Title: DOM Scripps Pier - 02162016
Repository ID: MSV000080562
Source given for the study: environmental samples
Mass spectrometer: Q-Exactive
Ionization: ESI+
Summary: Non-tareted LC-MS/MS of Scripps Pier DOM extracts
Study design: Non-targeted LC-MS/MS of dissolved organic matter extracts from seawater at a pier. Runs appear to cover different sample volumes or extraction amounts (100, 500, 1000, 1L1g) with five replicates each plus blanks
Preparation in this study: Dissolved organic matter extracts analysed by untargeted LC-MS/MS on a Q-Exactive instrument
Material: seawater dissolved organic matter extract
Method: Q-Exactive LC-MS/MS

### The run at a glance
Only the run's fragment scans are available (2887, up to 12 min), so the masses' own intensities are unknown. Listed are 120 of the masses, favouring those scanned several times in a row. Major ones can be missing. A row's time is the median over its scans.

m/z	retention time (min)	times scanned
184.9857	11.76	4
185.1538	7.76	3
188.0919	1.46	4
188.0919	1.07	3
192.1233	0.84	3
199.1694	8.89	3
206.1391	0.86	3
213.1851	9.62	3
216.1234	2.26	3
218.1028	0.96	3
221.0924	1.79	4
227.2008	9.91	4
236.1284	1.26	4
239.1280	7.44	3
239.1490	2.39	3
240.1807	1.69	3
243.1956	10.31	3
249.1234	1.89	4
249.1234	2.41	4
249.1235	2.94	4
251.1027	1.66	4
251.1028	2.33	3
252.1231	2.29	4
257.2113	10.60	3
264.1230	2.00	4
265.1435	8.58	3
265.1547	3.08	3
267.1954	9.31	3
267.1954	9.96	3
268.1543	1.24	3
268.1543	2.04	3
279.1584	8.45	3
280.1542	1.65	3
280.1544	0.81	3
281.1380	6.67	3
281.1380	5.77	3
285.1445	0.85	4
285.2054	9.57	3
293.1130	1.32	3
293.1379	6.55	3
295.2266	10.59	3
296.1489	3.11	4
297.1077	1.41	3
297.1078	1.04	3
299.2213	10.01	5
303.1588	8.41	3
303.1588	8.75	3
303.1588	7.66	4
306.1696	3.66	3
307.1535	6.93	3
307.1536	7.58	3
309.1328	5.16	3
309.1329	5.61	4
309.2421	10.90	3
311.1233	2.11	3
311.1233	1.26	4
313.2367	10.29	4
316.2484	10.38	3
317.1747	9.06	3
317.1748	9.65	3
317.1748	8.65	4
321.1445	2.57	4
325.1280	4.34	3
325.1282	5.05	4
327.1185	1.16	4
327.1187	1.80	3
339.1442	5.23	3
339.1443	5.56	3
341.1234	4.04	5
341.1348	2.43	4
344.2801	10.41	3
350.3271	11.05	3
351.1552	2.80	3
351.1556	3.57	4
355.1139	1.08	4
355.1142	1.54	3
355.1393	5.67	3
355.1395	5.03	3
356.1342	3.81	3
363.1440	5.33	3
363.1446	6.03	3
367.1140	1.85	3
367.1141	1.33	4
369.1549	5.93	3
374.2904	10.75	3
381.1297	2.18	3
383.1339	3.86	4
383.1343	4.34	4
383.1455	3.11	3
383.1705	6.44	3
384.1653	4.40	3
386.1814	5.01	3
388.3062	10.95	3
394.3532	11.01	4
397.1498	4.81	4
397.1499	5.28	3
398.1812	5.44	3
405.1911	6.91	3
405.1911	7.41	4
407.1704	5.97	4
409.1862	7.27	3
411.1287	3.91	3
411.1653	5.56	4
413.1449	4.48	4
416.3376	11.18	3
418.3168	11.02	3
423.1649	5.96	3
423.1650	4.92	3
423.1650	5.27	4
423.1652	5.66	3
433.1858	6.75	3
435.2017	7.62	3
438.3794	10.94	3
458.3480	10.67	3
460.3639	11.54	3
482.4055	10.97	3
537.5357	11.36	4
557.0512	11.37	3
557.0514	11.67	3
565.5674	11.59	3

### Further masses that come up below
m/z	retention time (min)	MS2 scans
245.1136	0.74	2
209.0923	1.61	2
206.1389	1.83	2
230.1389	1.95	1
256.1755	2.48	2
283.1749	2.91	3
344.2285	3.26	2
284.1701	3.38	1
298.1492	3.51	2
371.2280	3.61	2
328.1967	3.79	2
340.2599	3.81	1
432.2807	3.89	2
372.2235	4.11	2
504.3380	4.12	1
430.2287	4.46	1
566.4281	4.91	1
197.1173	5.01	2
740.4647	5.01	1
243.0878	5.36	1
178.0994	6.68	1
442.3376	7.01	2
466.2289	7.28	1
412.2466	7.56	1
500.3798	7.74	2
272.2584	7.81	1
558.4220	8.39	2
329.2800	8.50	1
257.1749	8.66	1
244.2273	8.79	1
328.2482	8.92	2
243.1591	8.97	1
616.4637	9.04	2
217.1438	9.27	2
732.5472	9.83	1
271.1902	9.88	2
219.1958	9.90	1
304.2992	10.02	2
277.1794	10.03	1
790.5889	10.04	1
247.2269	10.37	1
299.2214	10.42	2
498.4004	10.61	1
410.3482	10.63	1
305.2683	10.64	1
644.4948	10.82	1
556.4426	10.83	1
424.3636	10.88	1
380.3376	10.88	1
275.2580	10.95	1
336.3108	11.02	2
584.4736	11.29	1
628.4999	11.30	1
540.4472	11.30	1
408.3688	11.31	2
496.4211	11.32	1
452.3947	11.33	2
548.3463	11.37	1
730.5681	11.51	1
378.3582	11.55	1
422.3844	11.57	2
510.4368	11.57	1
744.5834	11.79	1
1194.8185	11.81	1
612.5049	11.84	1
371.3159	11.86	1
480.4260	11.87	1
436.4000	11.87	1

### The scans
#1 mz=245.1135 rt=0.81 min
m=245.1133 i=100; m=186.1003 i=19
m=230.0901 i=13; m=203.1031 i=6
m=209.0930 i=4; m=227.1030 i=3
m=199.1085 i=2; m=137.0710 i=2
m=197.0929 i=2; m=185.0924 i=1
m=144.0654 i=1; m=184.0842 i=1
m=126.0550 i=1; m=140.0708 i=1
Likely palythine, COC1C(=N)CC(O)(CO)CC1=NCC(=O)O (C10H16N2O5, [M+H]+). Class: Carboxylic acids and derivatives.
Fragment ions:
  m/z 126.0550 C6H8NO2+
  m/z 137.0710 C7H9N2O+
  m/z 140.0708 C7H10NO2+
  m/z 144.0654 C6H10NO3+
  m/z 185.0924 C8H13N2O3+ (loss of C2H4O2)
  m/z 197.0929 C9H13N2O3+ (loss of CH4O2)
  m/z 199.1085 C9H15N2O3+ (loss of CH2O2)
  m/z 203.1031 C8H15N2O4+ (loss of C2H2O)
  m/z 209.0930 C10H13N2O3+ (loss of 2 H2O)
  m/z 227.1030 C10H15N2O4+ (loss of H2O)
  m/z 230.0901 C9H14N2O5+•
  m/z 245.1133 C10H17N2O5+ (precursor)
Ranked candidates for C10H16N2O5 [M+H]+:
  palythine, COC1C(=N)CC(O)(CO)CC1=NCC(=O)O: 84%
  something else: 16%

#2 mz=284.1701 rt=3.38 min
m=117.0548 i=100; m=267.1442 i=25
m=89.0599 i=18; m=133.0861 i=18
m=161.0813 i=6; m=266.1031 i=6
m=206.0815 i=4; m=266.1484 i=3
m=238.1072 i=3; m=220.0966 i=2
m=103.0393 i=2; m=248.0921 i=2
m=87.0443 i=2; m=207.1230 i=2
[M+NH4]+ of C11H22O7; best candidate, uncertain: COC(=O)COCCOCCOCCOCCO.
Fragment ions:
  m/z 89.0599 C4H9O2+
  m/z 117.0548 C5H9O3+
  m/z 133.0861 C6H13O3+
  m/z 267.1442 C11H23O7+ (loss of NH3)
Ranked candidates for C11H22O7 [M+NH4]+:
  COC(=O)COCCOCCOCCOCCO: 69%
  something else: 31%

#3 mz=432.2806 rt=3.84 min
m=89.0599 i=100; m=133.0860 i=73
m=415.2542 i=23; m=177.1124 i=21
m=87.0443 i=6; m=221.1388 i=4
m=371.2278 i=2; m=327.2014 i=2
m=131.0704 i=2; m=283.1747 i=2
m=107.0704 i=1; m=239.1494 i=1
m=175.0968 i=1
Likely Nonaethylene glycol, OCCOCCOCCOCCOCCOCCOCCOCCOCCO (C18H38O10, [M+NH4]+). Class: Organooxygen compounds.
Fragment ions:
  m/z 87.0443 C4H7O2+
  m/z 89.0599 C4H9O2+
  m/z 133.0860 C6H13O3+
  m/z 177.1124 C8H17O4+
  m/z 415.2542 C18H39O10+ (loss of NH3)
Ranked candidates for C18H38O10 [M+NH4]+:
  Nonaethylene glycol, OCCOCCOCCOCCOCCOCCOCCOCCOCCO: 88%
  something else: 12%

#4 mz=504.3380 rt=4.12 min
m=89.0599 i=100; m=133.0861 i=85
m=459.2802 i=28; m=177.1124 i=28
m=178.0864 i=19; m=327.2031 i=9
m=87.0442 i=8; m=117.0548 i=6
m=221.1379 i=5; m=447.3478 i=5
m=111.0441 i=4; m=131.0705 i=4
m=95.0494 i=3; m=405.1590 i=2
[M+NH4]+ of C22H46O11; best candidate, uncertain: CCOCCOCCOCCOCCOCCOCCOCCOCCOCCOCCO. Class: Organooxygen compounds.
Fragment ions:
  m/z 87.0442 C4H7O2+
  m/z 89.0599 C4H9O2+
  m/z 111.0441 C6H7O2+
  m/z 117.0548 C5H9O3+
  m/z 131.0705 C6H11O3+
  m/z 133.0861 C6H13O3+
  m/z 177.1124 C8H17O4+
  m/z 178.0864 C10H12NO2+
  m/z 221.1379 C10H21O5+
  m/z 459.2802 C20H43O11+ (loss of C2H7N)
Ranked candidates for C22H46O11 [M+NH4]+:
  CCOCCOCCOCCOCCOCCOCCOCCOCCOCCOCCO: 61%
  OCCOCCOCCOCCOCCCCOCCOCCOCCOCCOCCO: 3%
  something else: 36%

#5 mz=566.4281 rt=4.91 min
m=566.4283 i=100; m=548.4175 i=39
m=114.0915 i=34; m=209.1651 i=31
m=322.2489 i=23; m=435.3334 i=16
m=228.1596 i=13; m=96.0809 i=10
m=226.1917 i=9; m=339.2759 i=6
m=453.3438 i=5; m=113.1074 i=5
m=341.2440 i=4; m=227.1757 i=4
[M+H]+ of C30H55N5O5; best candidate, uncertain: O=C1CCCCCNC(=O)CCCCCNC(=O)CCCCCNC(=O)CCCCCNC(=O)CCCCCN1.
Fragment ions:
  m/z 96.0809 C6H10N+
  m/z 113.1074 C6H13N2+
  m/z 114.0915 C6H12NO+
  m/z 209.1651 C12H21N2O+
  m/z 226.1917 C12H24N3O+
  m/z 227.1757 C12H23N2O2+
  m/z 228.1596 C12H22NO3+
  m/z 322.2489 C18H32N3O2+
  m/z 339.2759 C18H35N4O2+
  m/z 341.2440 C18H33N2O4+
  m/z 435.3334 C24H43N4O3+
  m/z 453.3438 C24H45N4O4+
  m/z 548.4175 C30H54N5O4+ (loss of H2O)
  m/z 566.4283 C30H56N5O5+ (precursor)
Ranked candidates for C30H55N5O5 [M+H]+:
  O=C1CCCCCNC(=O)CCCCCNC(=O)CCCCCNC(=O)CCCCCNC(=O)CCCCCN1: 58%
  something else: 42%

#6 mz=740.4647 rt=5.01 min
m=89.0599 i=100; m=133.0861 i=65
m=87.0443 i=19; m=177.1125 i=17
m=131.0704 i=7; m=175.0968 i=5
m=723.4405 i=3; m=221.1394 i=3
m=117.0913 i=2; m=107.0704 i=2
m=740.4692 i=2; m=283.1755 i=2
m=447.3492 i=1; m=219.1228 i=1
Likely HO-PEG16-OH, OCCOCCOCCOCCOCCOCCOCCOCCOCCOCCOCCOCCOCCOCCOCCOCCO (C32H66O17, [M+NH4]+). Class: Organooxygen compounds.
Fragment ions:
  m/z 87.0443 C4H7O2+
  m/z 89.0599 C4H9O2+
  m/z 131.0704 C6H11O3+
  m/z 133.0861 C6H13O3+
  m/z 175.0968 C8H15O4+
  m/z 177.1125 C8H17O4+
  m/z 740.4692 C32H70NO17+ (precursor)
Ranked candidates for C32H66O17 [M+NH4]+:
  HO-PEG16-OH, OCCOCCOCCOCCOCCOCCOCCOCCOCCOCCOCCOCCOCCOCCOCCOCCO: 84%
  something else: 16%

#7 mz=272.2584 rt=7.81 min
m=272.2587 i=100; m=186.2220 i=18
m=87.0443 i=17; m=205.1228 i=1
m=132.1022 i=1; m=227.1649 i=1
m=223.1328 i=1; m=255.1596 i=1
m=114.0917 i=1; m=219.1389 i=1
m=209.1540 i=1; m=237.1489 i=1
[M]+ of C16H34NO2; probably 3-carboxypropyl-decyl-dimethylazanium, CCCCCCCCCC[N+](C)(C)CCCC(=O)O or a near isomer.
Fragment ions:
  m/z 87.0443 C4H7O2+
  m/z 132.1022 C6H14NO2+
  m/z 186.2220 C12H28N+ (loss of C4H6O2)
  m/z 272.2587 C16H34NO2+ (precursor)

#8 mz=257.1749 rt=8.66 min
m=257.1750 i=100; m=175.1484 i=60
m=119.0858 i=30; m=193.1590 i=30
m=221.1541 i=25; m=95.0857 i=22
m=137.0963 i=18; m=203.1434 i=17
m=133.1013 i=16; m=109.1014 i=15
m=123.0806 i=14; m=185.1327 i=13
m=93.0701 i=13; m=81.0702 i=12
Tentatively the lipid FA 14:2;O2 (C14H24O4, [M+H]+).
Fragment ions:
  m/z 81.0702 C6H9+
  m/z 93.0701 C7H9+
  m/z 95.0857 C7H11+
  m/z 109.1014 C8H13+
  m/z 119.0858 C9H11+
  m/z 123.0806 C8H11O+
  m/z 133.1013 C10H13+
  m/z 137.0963 C9H13O+
  m/z 175.1484 C13H19+
  m/z 185.1327 C14H17+
  m/z 193.1590 C13H21O+ (loss of CH2O2 + H2O)
  m/z 203.1434 C14H19O+ (loss of 3 H2O)
  m/z 221.1541 C14H21O2+ (loss of 2 H2O)
  m/z 257.1750 C14H25O4+ (precursor)

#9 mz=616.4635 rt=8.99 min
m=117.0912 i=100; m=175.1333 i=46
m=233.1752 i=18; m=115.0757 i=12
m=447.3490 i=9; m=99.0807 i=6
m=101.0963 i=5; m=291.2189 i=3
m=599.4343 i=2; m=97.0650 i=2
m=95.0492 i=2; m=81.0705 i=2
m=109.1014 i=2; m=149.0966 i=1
[M+NH4]+ of C30H62O11: PPG (10), CC(O)COC(C)COC(C)COC(C)COC(C)COC(C)COC(C)COC(C)COC(C)COC(C)CO, or an isomer much like it. Class: Organooxygen compounds.
Fragment ions:
  m/z 99.0807 C6H11O+
  m/z 101.0963 C6H13O+
  m/z 115.0757 C6H11O2+
  m/z 117.0912 C6H13O2+
  m/z 175.1333 C9H19O3+
  m/z 233.1752 C12H25O4+
Ranked candidates for C30H62O11 [M+NH4]+:
  PPG (10), CC(O)COC(C)COC(C)COC(C)COC(C)COC(C)COC(C)COC(C)COC(C)COC(C)CO: 48%
  CC(O)COC(C)COC(C)COC(C)COC(C)COCC(C)OCC(C)OCC(C)OCC(C)OCC(C)O: 10%
  something else: 42%

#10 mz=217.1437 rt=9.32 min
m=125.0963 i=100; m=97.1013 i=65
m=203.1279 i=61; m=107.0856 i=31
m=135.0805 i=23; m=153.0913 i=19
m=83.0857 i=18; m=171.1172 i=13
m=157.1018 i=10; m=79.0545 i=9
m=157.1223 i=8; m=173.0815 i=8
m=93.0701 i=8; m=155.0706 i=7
[M+H]+ of C11H20O4; best candidate, uncertain: Dimethyl azelate, COC(=O)CCCCCCCC(=O)OC. Class: Fatty Acyls.
Fragment ions:
  m/z 79.0545 C6H7+
  m/z 83.0857 C6H11+
  m/z 93.0701 C7H9+
  m/z 97.1013 C7H13+
  m/z 107.0856 C8H11+
  m/z 125.0963 C8H13O+ (loss of C3H8O3)
  m/z 135.0805 C9H11O+
  m/z 153.0913 C9H13O2+
  m/z 155.0706 C8H11O3+
  m/z 157.1223 C9H17O2+ (loss of C2H4O2)
  m/z 173.0815 C8H13O4+ (loss of C3H8)
  m/z 203.1279 C10H19O4+ (loss of CH2)
Ranked candidates for C11H20O4 [M+H]+:
  Dimethyl azelate, COC(=O)CCCCCCCC(=O)OC: 69%
  10-Methoxy-10-oxodecanoic acid, COC(=O)CCCCCCCCC(=O)O: 4%
  something else: 27%

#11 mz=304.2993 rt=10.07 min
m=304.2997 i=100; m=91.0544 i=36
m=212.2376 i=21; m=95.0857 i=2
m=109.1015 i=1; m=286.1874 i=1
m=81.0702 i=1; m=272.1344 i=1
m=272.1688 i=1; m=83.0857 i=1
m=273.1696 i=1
[M]+ of C21H38N: Benzododecinium, CCCCCCCCCCCC[N+](C)(C)Cc1ccccc1, or an isomer much like it. Class: Benzene and substituted derivatives.
Fragment ions:
  m/z 91.0544 C7H7+
  m/z 95.0857 C7H11+
  m/z 212.2376 C14H30N+ (loss of C7H8)
  m/z 304.2997 C21H38N+ (precursor)

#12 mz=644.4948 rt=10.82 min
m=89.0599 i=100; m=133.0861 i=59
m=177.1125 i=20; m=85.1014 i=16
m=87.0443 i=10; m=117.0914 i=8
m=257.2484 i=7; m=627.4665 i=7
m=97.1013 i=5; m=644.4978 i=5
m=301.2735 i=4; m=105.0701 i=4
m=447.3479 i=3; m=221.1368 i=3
[M+NH4]+ of C32H66O11; a weak lead is CCCCCCCCCCCCOCCOCCOCCOCCOCCOCCOCCOCCOCCOCCO or something close to it. Class: Organooxygen compounds.
Fragment ions:
  m/z 85.1014 C6H13+
  m/z 87.0443 C4H7O2+
  m/z 89.0599 C4H9O2+
  m/z 97.1013 C7H13+
  m/z 117.0914 C6H13O2+
  m/z 133.0861 C6H13O3+
  m/z 177.1125 C8H17O4+
  m/z 257.2484 C16H33O2+
  m/z 301.2735 C18H37O3+
  m/z 644.4978 C32H70NO11+ (precursor)

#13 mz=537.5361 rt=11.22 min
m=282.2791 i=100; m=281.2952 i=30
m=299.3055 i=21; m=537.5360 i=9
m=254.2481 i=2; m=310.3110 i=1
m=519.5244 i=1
[M+H]+ of C34H68N2O2; probably N-[2-(hexadecanoylamino)ethyl]hexadecanamide, CCCCCCCCCCCCCCCC(=O)NCCNC(=O)CCCCCCCCCCCCCCC or a near isomer.
Fragment ions:
  m/z 281.2952 C18H37N2+
  m/z 282.2791 C18H36NO+
  m/z 299.3055 C18H39N2O+
  m/z 537.5360 C34H69N2O2+ (precursor)

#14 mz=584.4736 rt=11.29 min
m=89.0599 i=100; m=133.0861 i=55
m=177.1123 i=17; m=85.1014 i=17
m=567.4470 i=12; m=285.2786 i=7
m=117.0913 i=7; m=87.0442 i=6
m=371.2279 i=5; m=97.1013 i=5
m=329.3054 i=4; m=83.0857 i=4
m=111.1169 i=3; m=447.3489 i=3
[M+NH4]+ of C30H62O9; a weak lead is CCCCCCCCCCCCCCOCCOCCOCCOCCOCCOCCOCCOCCO or something close to it.
Fragment ions:
  m/z 83.0857 C6H11+
  m/z 85.1014 C6H13+
  m/z 87.0442 C4H7O2+
  m/z 89.0599 C4H9O2+
  m/z 97.1013 C7H13+
  m/z 117.0913 C6H13O2+
  m/z 133.0861 C6H13O3+
  m/z 177.1123 C8H17O4+
  m/z 285.2786 C18H37O2+
  m/z 371.2279 C16H35O9+
  m/z 567.4470 C30H63O9+ (loss of NH3)

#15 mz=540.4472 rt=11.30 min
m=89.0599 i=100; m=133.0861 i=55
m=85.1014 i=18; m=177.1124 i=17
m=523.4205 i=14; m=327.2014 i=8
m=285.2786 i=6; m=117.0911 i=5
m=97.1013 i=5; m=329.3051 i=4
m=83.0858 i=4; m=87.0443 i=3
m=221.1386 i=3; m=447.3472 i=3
[M+NH4]+ of C28H58O8; a weak lead is CCCCCCCCCCCCCCOCCOCCOCCOCCOCCOCCOCCO or something close to it.
Fragment ions:
  m/z 83.0858 C6H11+
  m/z 85.1014 C6H13+
  m/z 97.1013 C7H13+
  m/z 117.0911 C6H13O2+
  m/z 285.2786 C18H37O2+
  m/z 327.2014 C14H31O8+
  m/z 523.4205 C28H59O8+ (loss of NH3)

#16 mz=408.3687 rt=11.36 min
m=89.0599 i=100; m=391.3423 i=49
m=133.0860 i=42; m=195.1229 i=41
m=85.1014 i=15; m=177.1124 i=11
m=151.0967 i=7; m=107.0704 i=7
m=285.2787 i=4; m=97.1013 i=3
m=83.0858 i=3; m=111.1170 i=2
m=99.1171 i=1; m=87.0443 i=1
[M+NH4]+ of C22H46O5; a weak lead is 2-[2-[2-(2-tetradecoxyethoxy)ethoxy]ethoxy]ethanol, CCCCCCCCCCCCCCOCCOCCOCCOCCO or something close to it.
Fragment ions:
  m/z 85.1014 C6H13+
  m/z 107.0704 C4H11O3+
  m/z 151.0967 C6H15O4+
  m/z 195.1229 C8H19O5+
  m/z 391.3423 C22H47O5+ (loss of NH3)

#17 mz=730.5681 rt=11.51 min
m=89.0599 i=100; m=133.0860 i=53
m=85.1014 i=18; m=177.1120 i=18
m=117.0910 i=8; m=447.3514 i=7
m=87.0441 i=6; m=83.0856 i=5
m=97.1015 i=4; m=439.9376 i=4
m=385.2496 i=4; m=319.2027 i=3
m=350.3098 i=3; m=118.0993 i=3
[M+NH4]+ of C37H76O12; a weak lead is CCCCCCCCCCCCCCCOCCOCCOCCOCCOCCOCCOCCOCCOCCOCCOCCO or something close to it.
Fragment ions:
  m/z 83.0856 C6H11+
  m/z 85.1014 C6H13+
  m/z 87.0441 C4H7O2+
  m/z 89.0599 C4H9O2+
  m/z 97.1015 C7H13+
  m/z 117.0910 C6H13O2+
  m/z 133.0860 C6H13O3+
  m/z 177.1120 C8H17O4+
Ranked candidates for C37H76O12 [M+NH4]+:
  CCCCCCCCCCCCCCCOCCOCCOCCOCCOCCOCCOCCOCCOCCOCCOCCO: 41%
  something else: 59%

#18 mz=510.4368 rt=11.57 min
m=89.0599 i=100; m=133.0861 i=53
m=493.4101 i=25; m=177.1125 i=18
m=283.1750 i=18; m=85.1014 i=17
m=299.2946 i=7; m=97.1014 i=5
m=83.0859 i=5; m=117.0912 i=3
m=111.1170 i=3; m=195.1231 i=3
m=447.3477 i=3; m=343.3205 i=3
[M+NH4]+ of C27H56O7; a weak lead is CCCCCCCCCCCCCCCOCCOCCOCCOCCOCCOCCO or something close to it.
Fragment ions:
  m/z 83.0859 C6H11+
  m/z 85.1014 C6H13+
  m/z 97.1014 C7H13+
  m/z 283.1750 C12H27O7+
  m/z 493.4101 C27H57O7+ (loss of NH3)

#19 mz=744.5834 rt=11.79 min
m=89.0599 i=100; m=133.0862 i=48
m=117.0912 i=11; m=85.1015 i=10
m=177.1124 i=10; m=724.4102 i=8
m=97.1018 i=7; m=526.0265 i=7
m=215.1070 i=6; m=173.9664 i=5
[M+NH4]+ of C38H78O12; a weak lead is CCCCCCCCCCCCCCCCOCCOCCOCCOCCOCCOCCOCCOCCOCCOCCOCCO or something close to it. Class: Organooxygen compounds.
Fragment ions:
  m/z 85.1015 C6H13+
  m/z 89.0599 C4H9O2+
  m/z 97.1018 C7H13+
  m/z 117.0912 C6H13O2+
  m/z 133.0862 C6H13O3+
  m/z 177.1124 C8H17O4+
  m/z 215.1070 C14H15O2+

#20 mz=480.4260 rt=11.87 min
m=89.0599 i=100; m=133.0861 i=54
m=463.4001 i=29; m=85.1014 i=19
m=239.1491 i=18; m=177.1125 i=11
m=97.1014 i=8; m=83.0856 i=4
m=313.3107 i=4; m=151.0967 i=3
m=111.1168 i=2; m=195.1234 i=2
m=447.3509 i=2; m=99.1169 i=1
[M+NH4]+ of C26H54O6; a weak lead is 2-[2-[2-[2-(2-hexadecoxyethoxy)ethoxy]ethoxy]ethoxy]ethanol, CCCCCCCCCCCCCCCCOCCOCCOCCOCCOCCO or something close to it.
Fragment ions:
  m/z 85.1014 C6H13+
  m/z 97.1014 C7H13+
  m/z 239.1491 C10H23O6+
  m/z 463.4001 C26H55O6+ (loss of NH3)

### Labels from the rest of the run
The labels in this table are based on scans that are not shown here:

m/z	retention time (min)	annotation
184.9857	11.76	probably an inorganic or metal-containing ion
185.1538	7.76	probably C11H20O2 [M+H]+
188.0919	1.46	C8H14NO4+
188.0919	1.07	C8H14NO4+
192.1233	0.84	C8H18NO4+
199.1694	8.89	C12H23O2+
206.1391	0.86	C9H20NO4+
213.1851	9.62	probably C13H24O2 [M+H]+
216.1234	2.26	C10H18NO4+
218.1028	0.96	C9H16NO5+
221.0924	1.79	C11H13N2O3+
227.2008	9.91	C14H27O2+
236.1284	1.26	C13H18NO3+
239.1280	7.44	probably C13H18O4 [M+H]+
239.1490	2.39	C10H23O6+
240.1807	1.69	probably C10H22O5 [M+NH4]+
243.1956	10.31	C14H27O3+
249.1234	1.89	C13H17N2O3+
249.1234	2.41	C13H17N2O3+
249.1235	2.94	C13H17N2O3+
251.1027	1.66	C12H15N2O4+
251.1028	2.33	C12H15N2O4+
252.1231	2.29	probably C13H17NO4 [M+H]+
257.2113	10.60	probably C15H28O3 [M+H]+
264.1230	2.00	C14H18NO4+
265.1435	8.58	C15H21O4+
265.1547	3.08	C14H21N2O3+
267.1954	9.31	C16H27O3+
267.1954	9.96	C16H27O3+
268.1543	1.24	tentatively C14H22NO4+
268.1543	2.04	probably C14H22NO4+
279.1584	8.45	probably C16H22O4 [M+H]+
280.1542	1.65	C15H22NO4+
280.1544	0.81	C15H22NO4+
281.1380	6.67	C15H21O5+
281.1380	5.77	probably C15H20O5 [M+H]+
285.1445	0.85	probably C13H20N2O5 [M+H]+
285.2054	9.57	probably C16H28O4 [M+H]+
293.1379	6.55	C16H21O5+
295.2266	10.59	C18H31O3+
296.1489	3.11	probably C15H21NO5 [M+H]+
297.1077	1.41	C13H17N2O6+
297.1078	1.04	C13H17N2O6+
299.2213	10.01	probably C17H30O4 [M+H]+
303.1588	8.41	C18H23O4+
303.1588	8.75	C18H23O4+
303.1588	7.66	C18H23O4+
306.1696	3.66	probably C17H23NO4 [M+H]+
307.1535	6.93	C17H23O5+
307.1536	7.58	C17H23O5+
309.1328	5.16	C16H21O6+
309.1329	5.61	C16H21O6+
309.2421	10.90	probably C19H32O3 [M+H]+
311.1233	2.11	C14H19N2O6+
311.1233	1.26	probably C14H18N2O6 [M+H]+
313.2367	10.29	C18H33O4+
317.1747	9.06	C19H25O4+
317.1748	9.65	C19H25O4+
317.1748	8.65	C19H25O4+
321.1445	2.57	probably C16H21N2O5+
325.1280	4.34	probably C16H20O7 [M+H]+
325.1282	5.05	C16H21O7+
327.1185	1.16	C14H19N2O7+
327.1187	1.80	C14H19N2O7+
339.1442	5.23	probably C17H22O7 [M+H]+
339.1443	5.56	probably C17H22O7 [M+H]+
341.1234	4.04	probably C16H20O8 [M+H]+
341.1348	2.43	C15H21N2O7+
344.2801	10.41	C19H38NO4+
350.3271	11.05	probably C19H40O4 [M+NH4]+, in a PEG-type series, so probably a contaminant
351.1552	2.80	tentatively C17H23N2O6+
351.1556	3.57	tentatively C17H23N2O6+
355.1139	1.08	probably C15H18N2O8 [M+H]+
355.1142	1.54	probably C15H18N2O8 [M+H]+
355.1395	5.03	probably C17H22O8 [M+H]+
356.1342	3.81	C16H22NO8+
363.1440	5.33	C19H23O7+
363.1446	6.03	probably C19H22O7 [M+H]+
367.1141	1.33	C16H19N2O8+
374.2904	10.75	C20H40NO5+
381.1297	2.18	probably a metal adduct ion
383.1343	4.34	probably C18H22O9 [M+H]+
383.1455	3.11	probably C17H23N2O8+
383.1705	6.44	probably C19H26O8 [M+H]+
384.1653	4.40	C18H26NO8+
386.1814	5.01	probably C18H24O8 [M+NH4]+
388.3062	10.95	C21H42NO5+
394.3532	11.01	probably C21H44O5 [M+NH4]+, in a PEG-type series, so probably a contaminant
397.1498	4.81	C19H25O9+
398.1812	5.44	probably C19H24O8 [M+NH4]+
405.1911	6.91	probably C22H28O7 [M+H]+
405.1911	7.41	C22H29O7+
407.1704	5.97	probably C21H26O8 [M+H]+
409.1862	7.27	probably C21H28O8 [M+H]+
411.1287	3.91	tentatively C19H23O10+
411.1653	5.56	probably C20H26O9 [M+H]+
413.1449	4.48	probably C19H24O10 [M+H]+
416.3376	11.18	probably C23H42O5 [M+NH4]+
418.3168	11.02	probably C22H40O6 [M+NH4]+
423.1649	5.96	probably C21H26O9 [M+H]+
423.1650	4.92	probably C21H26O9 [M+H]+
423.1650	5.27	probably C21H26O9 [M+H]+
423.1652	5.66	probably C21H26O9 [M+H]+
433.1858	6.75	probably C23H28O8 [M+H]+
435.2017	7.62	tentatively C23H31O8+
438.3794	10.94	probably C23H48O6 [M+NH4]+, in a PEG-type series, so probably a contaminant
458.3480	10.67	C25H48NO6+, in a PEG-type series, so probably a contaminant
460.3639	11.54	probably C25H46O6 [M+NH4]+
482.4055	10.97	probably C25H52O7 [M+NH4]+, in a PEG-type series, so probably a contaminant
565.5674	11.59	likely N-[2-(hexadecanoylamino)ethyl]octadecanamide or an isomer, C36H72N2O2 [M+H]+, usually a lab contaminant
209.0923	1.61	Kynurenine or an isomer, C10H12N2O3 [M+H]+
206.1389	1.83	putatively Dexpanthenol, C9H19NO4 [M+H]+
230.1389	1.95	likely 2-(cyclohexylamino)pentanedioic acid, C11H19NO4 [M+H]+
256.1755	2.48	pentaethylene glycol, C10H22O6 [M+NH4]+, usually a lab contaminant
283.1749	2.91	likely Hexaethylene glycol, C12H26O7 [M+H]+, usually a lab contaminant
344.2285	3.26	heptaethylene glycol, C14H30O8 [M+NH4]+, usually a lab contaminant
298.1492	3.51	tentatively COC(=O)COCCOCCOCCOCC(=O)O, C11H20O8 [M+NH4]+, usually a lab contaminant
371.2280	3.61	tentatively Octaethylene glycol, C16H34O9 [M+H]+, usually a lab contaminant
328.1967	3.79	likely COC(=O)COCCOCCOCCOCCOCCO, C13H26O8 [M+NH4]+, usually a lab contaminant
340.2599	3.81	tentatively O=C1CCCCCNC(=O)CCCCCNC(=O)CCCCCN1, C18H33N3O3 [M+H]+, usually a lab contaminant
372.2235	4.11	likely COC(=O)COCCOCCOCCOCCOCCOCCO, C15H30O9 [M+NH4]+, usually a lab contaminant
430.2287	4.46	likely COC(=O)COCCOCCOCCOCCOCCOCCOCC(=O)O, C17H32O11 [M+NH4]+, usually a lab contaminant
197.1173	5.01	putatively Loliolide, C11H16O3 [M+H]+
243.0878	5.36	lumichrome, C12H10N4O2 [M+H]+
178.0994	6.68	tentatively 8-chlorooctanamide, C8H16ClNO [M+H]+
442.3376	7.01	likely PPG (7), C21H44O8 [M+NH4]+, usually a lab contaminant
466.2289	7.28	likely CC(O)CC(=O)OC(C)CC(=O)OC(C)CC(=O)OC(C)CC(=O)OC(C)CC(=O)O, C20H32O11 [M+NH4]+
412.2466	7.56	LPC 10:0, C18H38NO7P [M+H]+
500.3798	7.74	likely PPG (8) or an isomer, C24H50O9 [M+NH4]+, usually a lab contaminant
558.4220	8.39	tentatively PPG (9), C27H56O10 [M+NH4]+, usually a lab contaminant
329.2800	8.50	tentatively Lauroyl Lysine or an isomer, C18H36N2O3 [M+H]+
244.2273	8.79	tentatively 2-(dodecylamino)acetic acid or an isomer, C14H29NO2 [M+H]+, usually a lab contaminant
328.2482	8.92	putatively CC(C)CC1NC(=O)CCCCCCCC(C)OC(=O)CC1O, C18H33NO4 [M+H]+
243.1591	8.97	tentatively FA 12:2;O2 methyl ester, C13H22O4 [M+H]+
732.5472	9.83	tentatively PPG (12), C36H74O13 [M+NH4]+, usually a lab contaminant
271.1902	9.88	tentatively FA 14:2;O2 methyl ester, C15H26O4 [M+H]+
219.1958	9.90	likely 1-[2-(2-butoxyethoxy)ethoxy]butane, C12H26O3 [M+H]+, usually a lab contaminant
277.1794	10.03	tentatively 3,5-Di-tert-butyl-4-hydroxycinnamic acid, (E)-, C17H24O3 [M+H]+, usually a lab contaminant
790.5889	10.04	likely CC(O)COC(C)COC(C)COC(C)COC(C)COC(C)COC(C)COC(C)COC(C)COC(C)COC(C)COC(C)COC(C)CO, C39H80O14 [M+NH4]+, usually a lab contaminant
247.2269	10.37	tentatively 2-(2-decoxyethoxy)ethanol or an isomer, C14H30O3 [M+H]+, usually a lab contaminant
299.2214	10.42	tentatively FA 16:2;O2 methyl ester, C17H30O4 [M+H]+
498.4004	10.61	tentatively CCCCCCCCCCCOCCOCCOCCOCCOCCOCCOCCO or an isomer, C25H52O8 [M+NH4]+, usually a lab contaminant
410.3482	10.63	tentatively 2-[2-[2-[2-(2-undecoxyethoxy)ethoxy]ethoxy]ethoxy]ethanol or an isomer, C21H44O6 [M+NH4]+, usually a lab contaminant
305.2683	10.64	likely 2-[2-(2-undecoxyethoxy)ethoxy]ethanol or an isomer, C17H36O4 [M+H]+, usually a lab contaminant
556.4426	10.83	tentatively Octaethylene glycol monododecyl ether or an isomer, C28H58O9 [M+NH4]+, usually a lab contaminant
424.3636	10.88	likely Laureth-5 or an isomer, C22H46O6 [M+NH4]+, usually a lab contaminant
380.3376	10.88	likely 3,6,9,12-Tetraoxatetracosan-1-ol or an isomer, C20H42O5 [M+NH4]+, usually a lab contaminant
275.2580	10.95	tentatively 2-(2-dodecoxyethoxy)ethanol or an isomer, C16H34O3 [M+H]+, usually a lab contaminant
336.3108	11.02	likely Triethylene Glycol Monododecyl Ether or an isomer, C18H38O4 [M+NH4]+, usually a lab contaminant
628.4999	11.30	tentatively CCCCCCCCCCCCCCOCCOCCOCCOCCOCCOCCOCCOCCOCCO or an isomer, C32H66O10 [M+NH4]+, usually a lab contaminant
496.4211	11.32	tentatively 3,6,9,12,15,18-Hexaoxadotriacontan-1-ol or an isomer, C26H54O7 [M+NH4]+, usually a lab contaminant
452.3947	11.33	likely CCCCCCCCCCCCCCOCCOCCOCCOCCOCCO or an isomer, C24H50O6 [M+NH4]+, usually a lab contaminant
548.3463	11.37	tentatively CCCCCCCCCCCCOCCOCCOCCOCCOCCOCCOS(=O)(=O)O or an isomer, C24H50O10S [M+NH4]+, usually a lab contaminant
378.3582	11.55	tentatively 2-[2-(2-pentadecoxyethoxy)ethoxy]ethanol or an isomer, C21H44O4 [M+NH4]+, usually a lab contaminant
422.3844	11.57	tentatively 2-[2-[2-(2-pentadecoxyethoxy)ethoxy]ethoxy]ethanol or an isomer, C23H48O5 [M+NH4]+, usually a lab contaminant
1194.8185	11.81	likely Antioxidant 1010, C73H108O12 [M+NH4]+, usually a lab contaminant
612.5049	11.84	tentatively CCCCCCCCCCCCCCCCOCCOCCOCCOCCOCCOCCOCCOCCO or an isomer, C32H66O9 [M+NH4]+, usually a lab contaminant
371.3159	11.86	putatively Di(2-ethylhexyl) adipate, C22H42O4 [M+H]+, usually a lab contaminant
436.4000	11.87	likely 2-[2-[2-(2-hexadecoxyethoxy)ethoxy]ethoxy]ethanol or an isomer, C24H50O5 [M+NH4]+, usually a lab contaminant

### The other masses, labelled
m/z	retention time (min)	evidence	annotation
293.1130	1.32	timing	probably [M+H-H2O]+ of the molecule that gives 311.1233 (C14H18N2O6)
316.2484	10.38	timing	probably [M+NH4]+ of the molecule that gives 299.2214 (tentatively FA 16:2;O2 methyl ester)
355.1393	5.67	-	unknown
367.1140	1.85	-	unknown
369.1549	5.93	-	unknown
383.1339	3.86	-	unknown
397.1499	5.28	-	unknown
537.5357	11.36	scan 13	likely N-[2-(hexadecanoylamino)ethyl]hexadecanamide or an isomer, C34H68N2O2 [M+H]+, usually a lab contaminant
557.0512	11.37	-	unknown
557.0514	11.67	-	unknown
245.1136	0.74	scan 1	likely palythine, C10H16N2O5 [M+H]+
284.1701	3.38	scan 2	tentatively COC(=O)COCCOCCOCCOCCO, C11H22O7 [M+NH4]+, usually a lab contaminant
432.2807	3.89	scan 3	likely Nonaethylene glycol, C18H38O10 [M+NH4]+, usually a lab contaminant
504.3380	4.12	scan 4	tentatively CCOCCOCCOCCOCCOCCOCCOCCOCCOCCOCCO, C22H46O11 [M+NH4]+, usually a lab contaminant
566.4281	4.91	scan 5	tentatively O=C1CCCCCNC(=O)CCCCCNC(=O)CCCCCNC(=O)CCCCCNC(=O)CCCCCN1, C30H55N5O5 [M+H]+, usually a lab contaminant
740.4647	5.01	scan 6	likely HO-PEG16-OH, C32H66O17 [M+NH4]+, usually a lab contaminant
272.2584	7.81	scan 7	likely 3-carboxypropyl-decyl-dimethylazanium or an isomer, C16H34NO2 [M]+, usually a lab contaminant
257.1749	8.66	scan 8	tentatively FA 14:2;O2, C14H24O4 [M+H]+
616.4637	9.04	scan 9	PPG (10) or an isomer, C30H62O11 [M+NH4]+, usually a lab contaminant
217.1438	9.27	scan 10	tentatively Dimethyl azelate, C11H20O4 [M+H]+
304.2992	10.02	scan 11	Benzododecinium or an isomer, C21H38N [M]+, usually a lab contaminant
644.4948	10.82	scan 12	tentatively CCCCCCCCCCCCOCCOCCOCCOCCOCCOCCOCCOCCOCCOCCO or an isomer, C32H66O11 [M+NH4]+, usually a lab contaminant
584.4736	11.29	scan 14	tentatively CCCCCCCCCCCCCCOCCOCCOCCOCCOCCOCCOCCOCCO or an isomer, C30H62O9 [M+NH4]+, usually a lab contaminant
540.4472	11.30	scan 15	tentatively CCCCCCCCCCCCCCOCCOCCOCCOCCOCCOCCOCCO or an isomer, C28H58O8 [M+NH4]+, usually a lab contaminant
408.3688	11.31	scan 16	tentatively 2-[2-[2-(2-tetradecoxyethoxy)ethoxy]ethoxy]ethanol or an isomer, C22H46O5 [M+NH4]+, usually a lab contaminant
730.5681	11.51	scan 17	tentatively CCCCCCCCCCCCCCCOCCOCCOCCOCCOCCOCCOCCOCCOCCOCCOCCO or an isomer, C37H76O12 [M+NH4]+, usually a lab contaminant
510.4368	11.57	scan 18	tentatively CCCCCCCCCCCCCCCOCCOCCOCCOCCOCCOCCO or an isomer, C27H56O7 [M+NH4]+, usually a lab contaminant
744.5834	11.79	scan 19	tentatively CCCCCCCCCCCCCCCCOCCOCCOCCOCCOCCOCCOCCOCCOCCOCCOCCO or an isomer, C38H78O12 [M+NH4]+, usually a lab contaminant
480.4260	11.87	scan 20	tentatively 2-[2-[2-[2-(2-hexadecoxyethoxy)ethoxy]ethoxy]ethoxy]ethanol or an isomer, C26H54O6 [M+NH4]+, usually a lab contaminant

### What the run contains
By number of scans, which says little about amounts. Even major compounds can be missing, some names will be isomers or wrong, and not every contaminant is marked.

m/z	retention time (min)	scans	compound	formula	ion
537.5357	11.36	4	likely N-[2-(hexadecanoylamino)ethyl]hexadecanamide or an isomer, usually a lab contaminant	C34H68N2O2	[M+H]+
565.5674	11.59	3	likely N-[2-(hexadecanoylamino)ethyl]octadecanamide or an isomer, usually a lab contaminant	C36H72N2O2	[M+H]+
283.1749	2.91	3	likely Hexaethylene glycol, usually a lab contaminant	C12H26O7	[M+H]+
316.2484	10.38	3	tentatively FA 16:2;O2 methyl ester	C17H30O4	probably [M+NH4]+
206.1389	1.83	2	putatively Dexpanthenol	C9H19NO4	[M+H]+
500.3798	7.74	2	likely PPG (8) or an isomer, usually a lab contaminant	C24H50O9	[M+NH4]+
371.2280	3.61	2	tentatively Octaethylene glycol, usually a lab contaminant	C16H34O9	[M+H]+
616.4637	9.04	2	PPG (10) or an isomer, usually a lab contaminant	C30H62O11	[M+NH4]+
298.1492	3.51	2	tentatively COC(=O)COCCOCCOCCOCC(=O)O, usually a lab contaminant	C11H20O8	[M+NH4]+
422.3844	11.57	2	tentatively 2-[2-[2-(2-pentadecoxyethoxy)ethoxy]ethoxy]ethanol or an isomer, usually a lab contaminant	C23H48O5	[M+NH4]+
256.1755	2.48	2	pentaethylene glycol, usually a lab contaminant	C10H22O6	[M+NH4]+
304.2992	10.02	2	Benzododecinium or an isomer, usually a lab contaminant	C21H38N	[M]+
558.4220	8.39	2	tentatively PPG (9), usually a lab contaminant	C27H56O10	[M+NH4]+
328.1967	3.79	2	likely COC(=O)COCCOCCOCCOCCOCCO, usually a lab contaminant	C13H26O8	[M+NH4]+
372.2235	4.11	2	likely COC(=O)COCCOCCOCCOCCOCCOCCO, usually a lab contaminant	C15H30O9	[M+NH4]+
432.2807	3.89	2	likely Nonaethylene glycol, usually a lab contaminant	C18H38O10	[M+NH4]+
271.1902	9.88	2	tentatively FA 14:2;O2 methyl ester	C15H26O4	[M+H]+
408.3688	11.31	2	tentatively 2-[2-[2-(2-tetradecoxyethoxy)ethoxy]ethoxy]ethanol or an isomer, usually a lab contaminant	C22H46O5	[M+NH4]+
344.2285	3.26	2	heptaethylene glycol, usually a lab contaminant	C14H30O8	[M+NH4]+
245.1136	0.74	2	likely palythine	C10H16N2O5	[M+H]+
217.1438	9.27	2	tentatively Dimethyl azelate	C11H20O4	[M+H]+
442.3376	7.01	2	likely PPG (7), usually a lab contaminant	C21H44O8	[M+NH4]+
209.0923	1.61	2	Kynurenine or an isomer	C10H12N2O3	[M+H]+
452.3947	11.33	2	likely CCCCCCCCCCCCCCOCCOCCOCCOCCOCCO or an isomer, usually a lab contaminant	C24H50O6	[M+NH4]+
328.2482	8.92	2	putatively CC(C)CC1NC(=O)CCCCCCCC(C)OC(=O)CC1O	C18H33NO4	[M+H]+
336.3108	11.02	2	likely Triethylene Glycol Monododecyl Ether or an isomer, usually a lab contaminant	C18H38O4	[M+NH4]+
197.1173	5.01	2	putatively Loliolide	C11H16O3	[M+H]+
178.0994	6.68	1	tentatively 8-chlorooctanamide	C8H16ClNO	[M+H]+
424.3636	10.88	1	likely Laureth-5 or an isomer, usually a lab contaminant	C22H46O6	[M+NH4]+
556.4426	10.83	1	tentatively Octaethylene glycol monododecyl ether or an isomer, usually a lab contaminant	C28H58O9	[M+NH4]+
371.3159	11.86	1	putatively Di(2-ethylhexyl) adipate, usually a lab contaminant	C22H42O4	[M+H]+
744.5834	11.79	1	tentatively CCCCCCCCCCCCCCCCOCCOCCOCCOCCOCCOCCOCCOCCOCCOCCOCCO or an isomer, usually a lab contaminant	C38H78O12	[M+NH4]+
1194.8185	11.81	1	likely Antioxidant 1010, usually a lab contaminant	C73H108O12	[M+NH4]+
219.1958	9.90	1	likely 1-[2-(2-butoxyethoxy)ethoxy]butane, usually a lab contaminant	C12H26O3	[M+H]+
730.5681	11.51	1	tentatively CCCCCCCCCCCCCCCOCCOCCOCCOCCOCCOCCOCCOCCOCCOCCOCCO or an isomer, usually a lab contaminant	C37H76O12	[M+NH4]+
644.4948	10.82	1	tentatively CCCCCCCCCCCCOCCOCCOCCOCCOCCOCCOCCOCCOCCOCCO or an isomer, usually a lab contaminant	C32H66O11	[M+NH4]+
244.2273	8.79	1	tentatively 2-(dodecylamino)acetic acid or an isomer, usually a lab contaminant	C14H29NO2	[M+H]+
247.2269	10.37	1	tentatively 2-(2-decoxyethoxy)ethanol or an isomer, usually a lab contaminant	C14H30O3	[M+H]+
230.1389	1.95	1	likely 2-(cyclohexylamino)pentanedioic acid	C11H19NO4	[M+H]+
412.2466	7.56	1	LPC 10:0	C18H38NO7P	[M+H]+
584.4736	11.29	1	tentatively CCCCCCCCCCCCCCOCCOCCOCCOCCOCCOCCOCCOCCO or an isomer, usually a lab contaminant	C30H62O9	[M+NH4]+
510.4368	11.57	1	tentatively CCCCCCCCCCCCCCCOCCOCCOCCOCCOCCOCCO or an isomer, usually a lab contaminant	C27H56O7	[M+NH4]+
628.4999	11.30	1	tentatively CCCCCCCCCCCCCCOCCOCCOCCOCCOCCOCCOCCOCCOCCO or an isomer, usually a lab contaminant	C32H66O10	[M+NH4]+
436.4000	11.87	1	likely 2-[2-[2-(2-hexadecoxyethoxy)ethoxy]ethoxy]ethanol or an isomer, usually a lab contaminant	C24H50O5	[M+NH4]+
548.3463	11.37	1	tentatively CCCCCCCCCCCCOCCOCCOCCOCCOCCOCCOS(=O)(=O)O or an isomer, usually a lab contaminant	C24H50O10S	[M+NH4]+
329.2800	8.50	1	tentatively Lauroyl Lysine or an isomer	C18H36N2O3	[M+H]+
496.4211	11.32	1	tentatively 3,6,9,12,15,18-Hexaoxadotriacontan-1-ol or an isomer, usually a lab contaminant	C26H54O7	[M+NH4]+
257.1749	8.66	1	tentatively FA 14:2;O2	C14H24O4	[M+H]+
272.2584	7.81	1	likely 3-carboxypropyl-decyl-dimethylazanium or an isomer, usually a lab contaminant	C16H34NO2	[M]+
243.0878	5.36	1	lumichrome	C12H10N4O2	[M+H]+
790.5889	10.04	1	likely CC(O)COC(C)COC(C)COC(C)COC(C)COC(C)COC(C)COC(C)COC(C)COC(C)COC(C)COC(C)COC(C)CO, usually a lab contaminant	C39H80O14	[M+NH4]+
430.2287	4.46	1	likely COC(=O)COCCOCCOCCOCCOCCOCCOCC(=O)O, usually a lab contaminant	C17H32O11	[M+NH4]+
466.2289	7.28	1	likely CC(O)CC(=O)OC(C)CC(=O)OC(C)CC(=O)OC(C)CC(=O)OC(C)CC(=O)O	C20H32O11	[M+NH4]+
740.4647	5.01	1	likely HO-PEG16-OH, usually a lab contaminant	C32H66O17	[M+NH4]+
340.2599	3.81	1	tentatively O=C1CCCCCNC(=O)CCCCCNC(=O)CCCCCN1, usually a lab contaminant	C18H33N3O3	[M+H]+
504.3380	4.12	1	tentatively CCOCCOCCOCCOCCOCCOCCOCCOCCOCCOCCO, usually a lab contaminant	C22H46O11	[M+NH4]+
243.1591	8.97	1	tentatively FA 12:2;O2 methyl ester	C13H22O4	[M+H]+
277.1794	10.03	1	tentatively 3,5-Di-tert-butyl-4-hydroxycinnamic acid, (E)-, usually a lab contaminant	C17H24O3	[M+H]+
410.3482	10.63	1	tentatively 2-[2-[2-[2-(2-undecoxyethoxy)ethoxy]ethoxy]ethoxy]ethanol or an isomer, usually a lab contaminant	C21H44O6	[M+NH4]+
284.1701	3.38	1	tentatively COC(=O)COCCOCCOCCOCCO, usually a lab contaminant	C11H22O7	[M+NH4]+
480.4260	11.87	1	tentatively 2-[2-[2-[2-(2-hexadecoxyethoxy)ethoxy]ethoxy]ethoxy]ethanol or an isomer, usually a lab contaminant	C26H54O6	[M+NH4]+
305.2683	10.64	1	likely 2-[2-(2-undecoxyethoxy)ethoxy]ethanol or an isomer, usually a lab contaminant	C17H36O4	[M+H]+
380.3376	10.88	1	likely 3,6,9,12-Tetraoxatetracosan-1-ol or an isomer, usually a lab contaminant	C20H42O5	[M+NH4]+
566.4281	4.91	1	tentatively O=C1CCCCCNC(=O)CCCCCNC(=O)CCCCCNC(=O)CCCCCNC(=O)CCCCCN1, usually a lab contaminant	C30H55N5O5	[M+H]+
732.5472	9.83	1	tentatively PPG (12), usually a lab contaminant	C36H74O13	[M+NH4]+
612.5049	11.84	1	tentatively CCCCCCCCCCCCCCCCOCCOCCOCCOCCOCCOCCOCCOCCO or an isomer, usually a lab contaminant	C32H66O9	[M+NH4]+
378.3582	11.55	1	tentatively 2-[2-(2-pentadecoxyethoxy)ethoxy]ethanol or an isomer, usually a lab contaminant	C21H44O4	[M+NH4]+
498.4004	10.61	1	tentatively CCCCCCCCCCCOCCOCCOCCOCCOCCOCCOCCO or an isomer, usually a lab contaminant	C25H52O8	[M+NH4]+
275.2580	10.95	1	tentatively 2-(2-dodecoxyethoxy)ethanol or an isomer, usually a lab contaminant	C16H34O3	[M+H]+
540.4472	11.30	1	tentatively CCCCCCCCCCCCCCOCCOCCOCCOCCOCCOCCOCCO or an isomer, usually a lab contaminant	C28H58O8	[M+NH4]+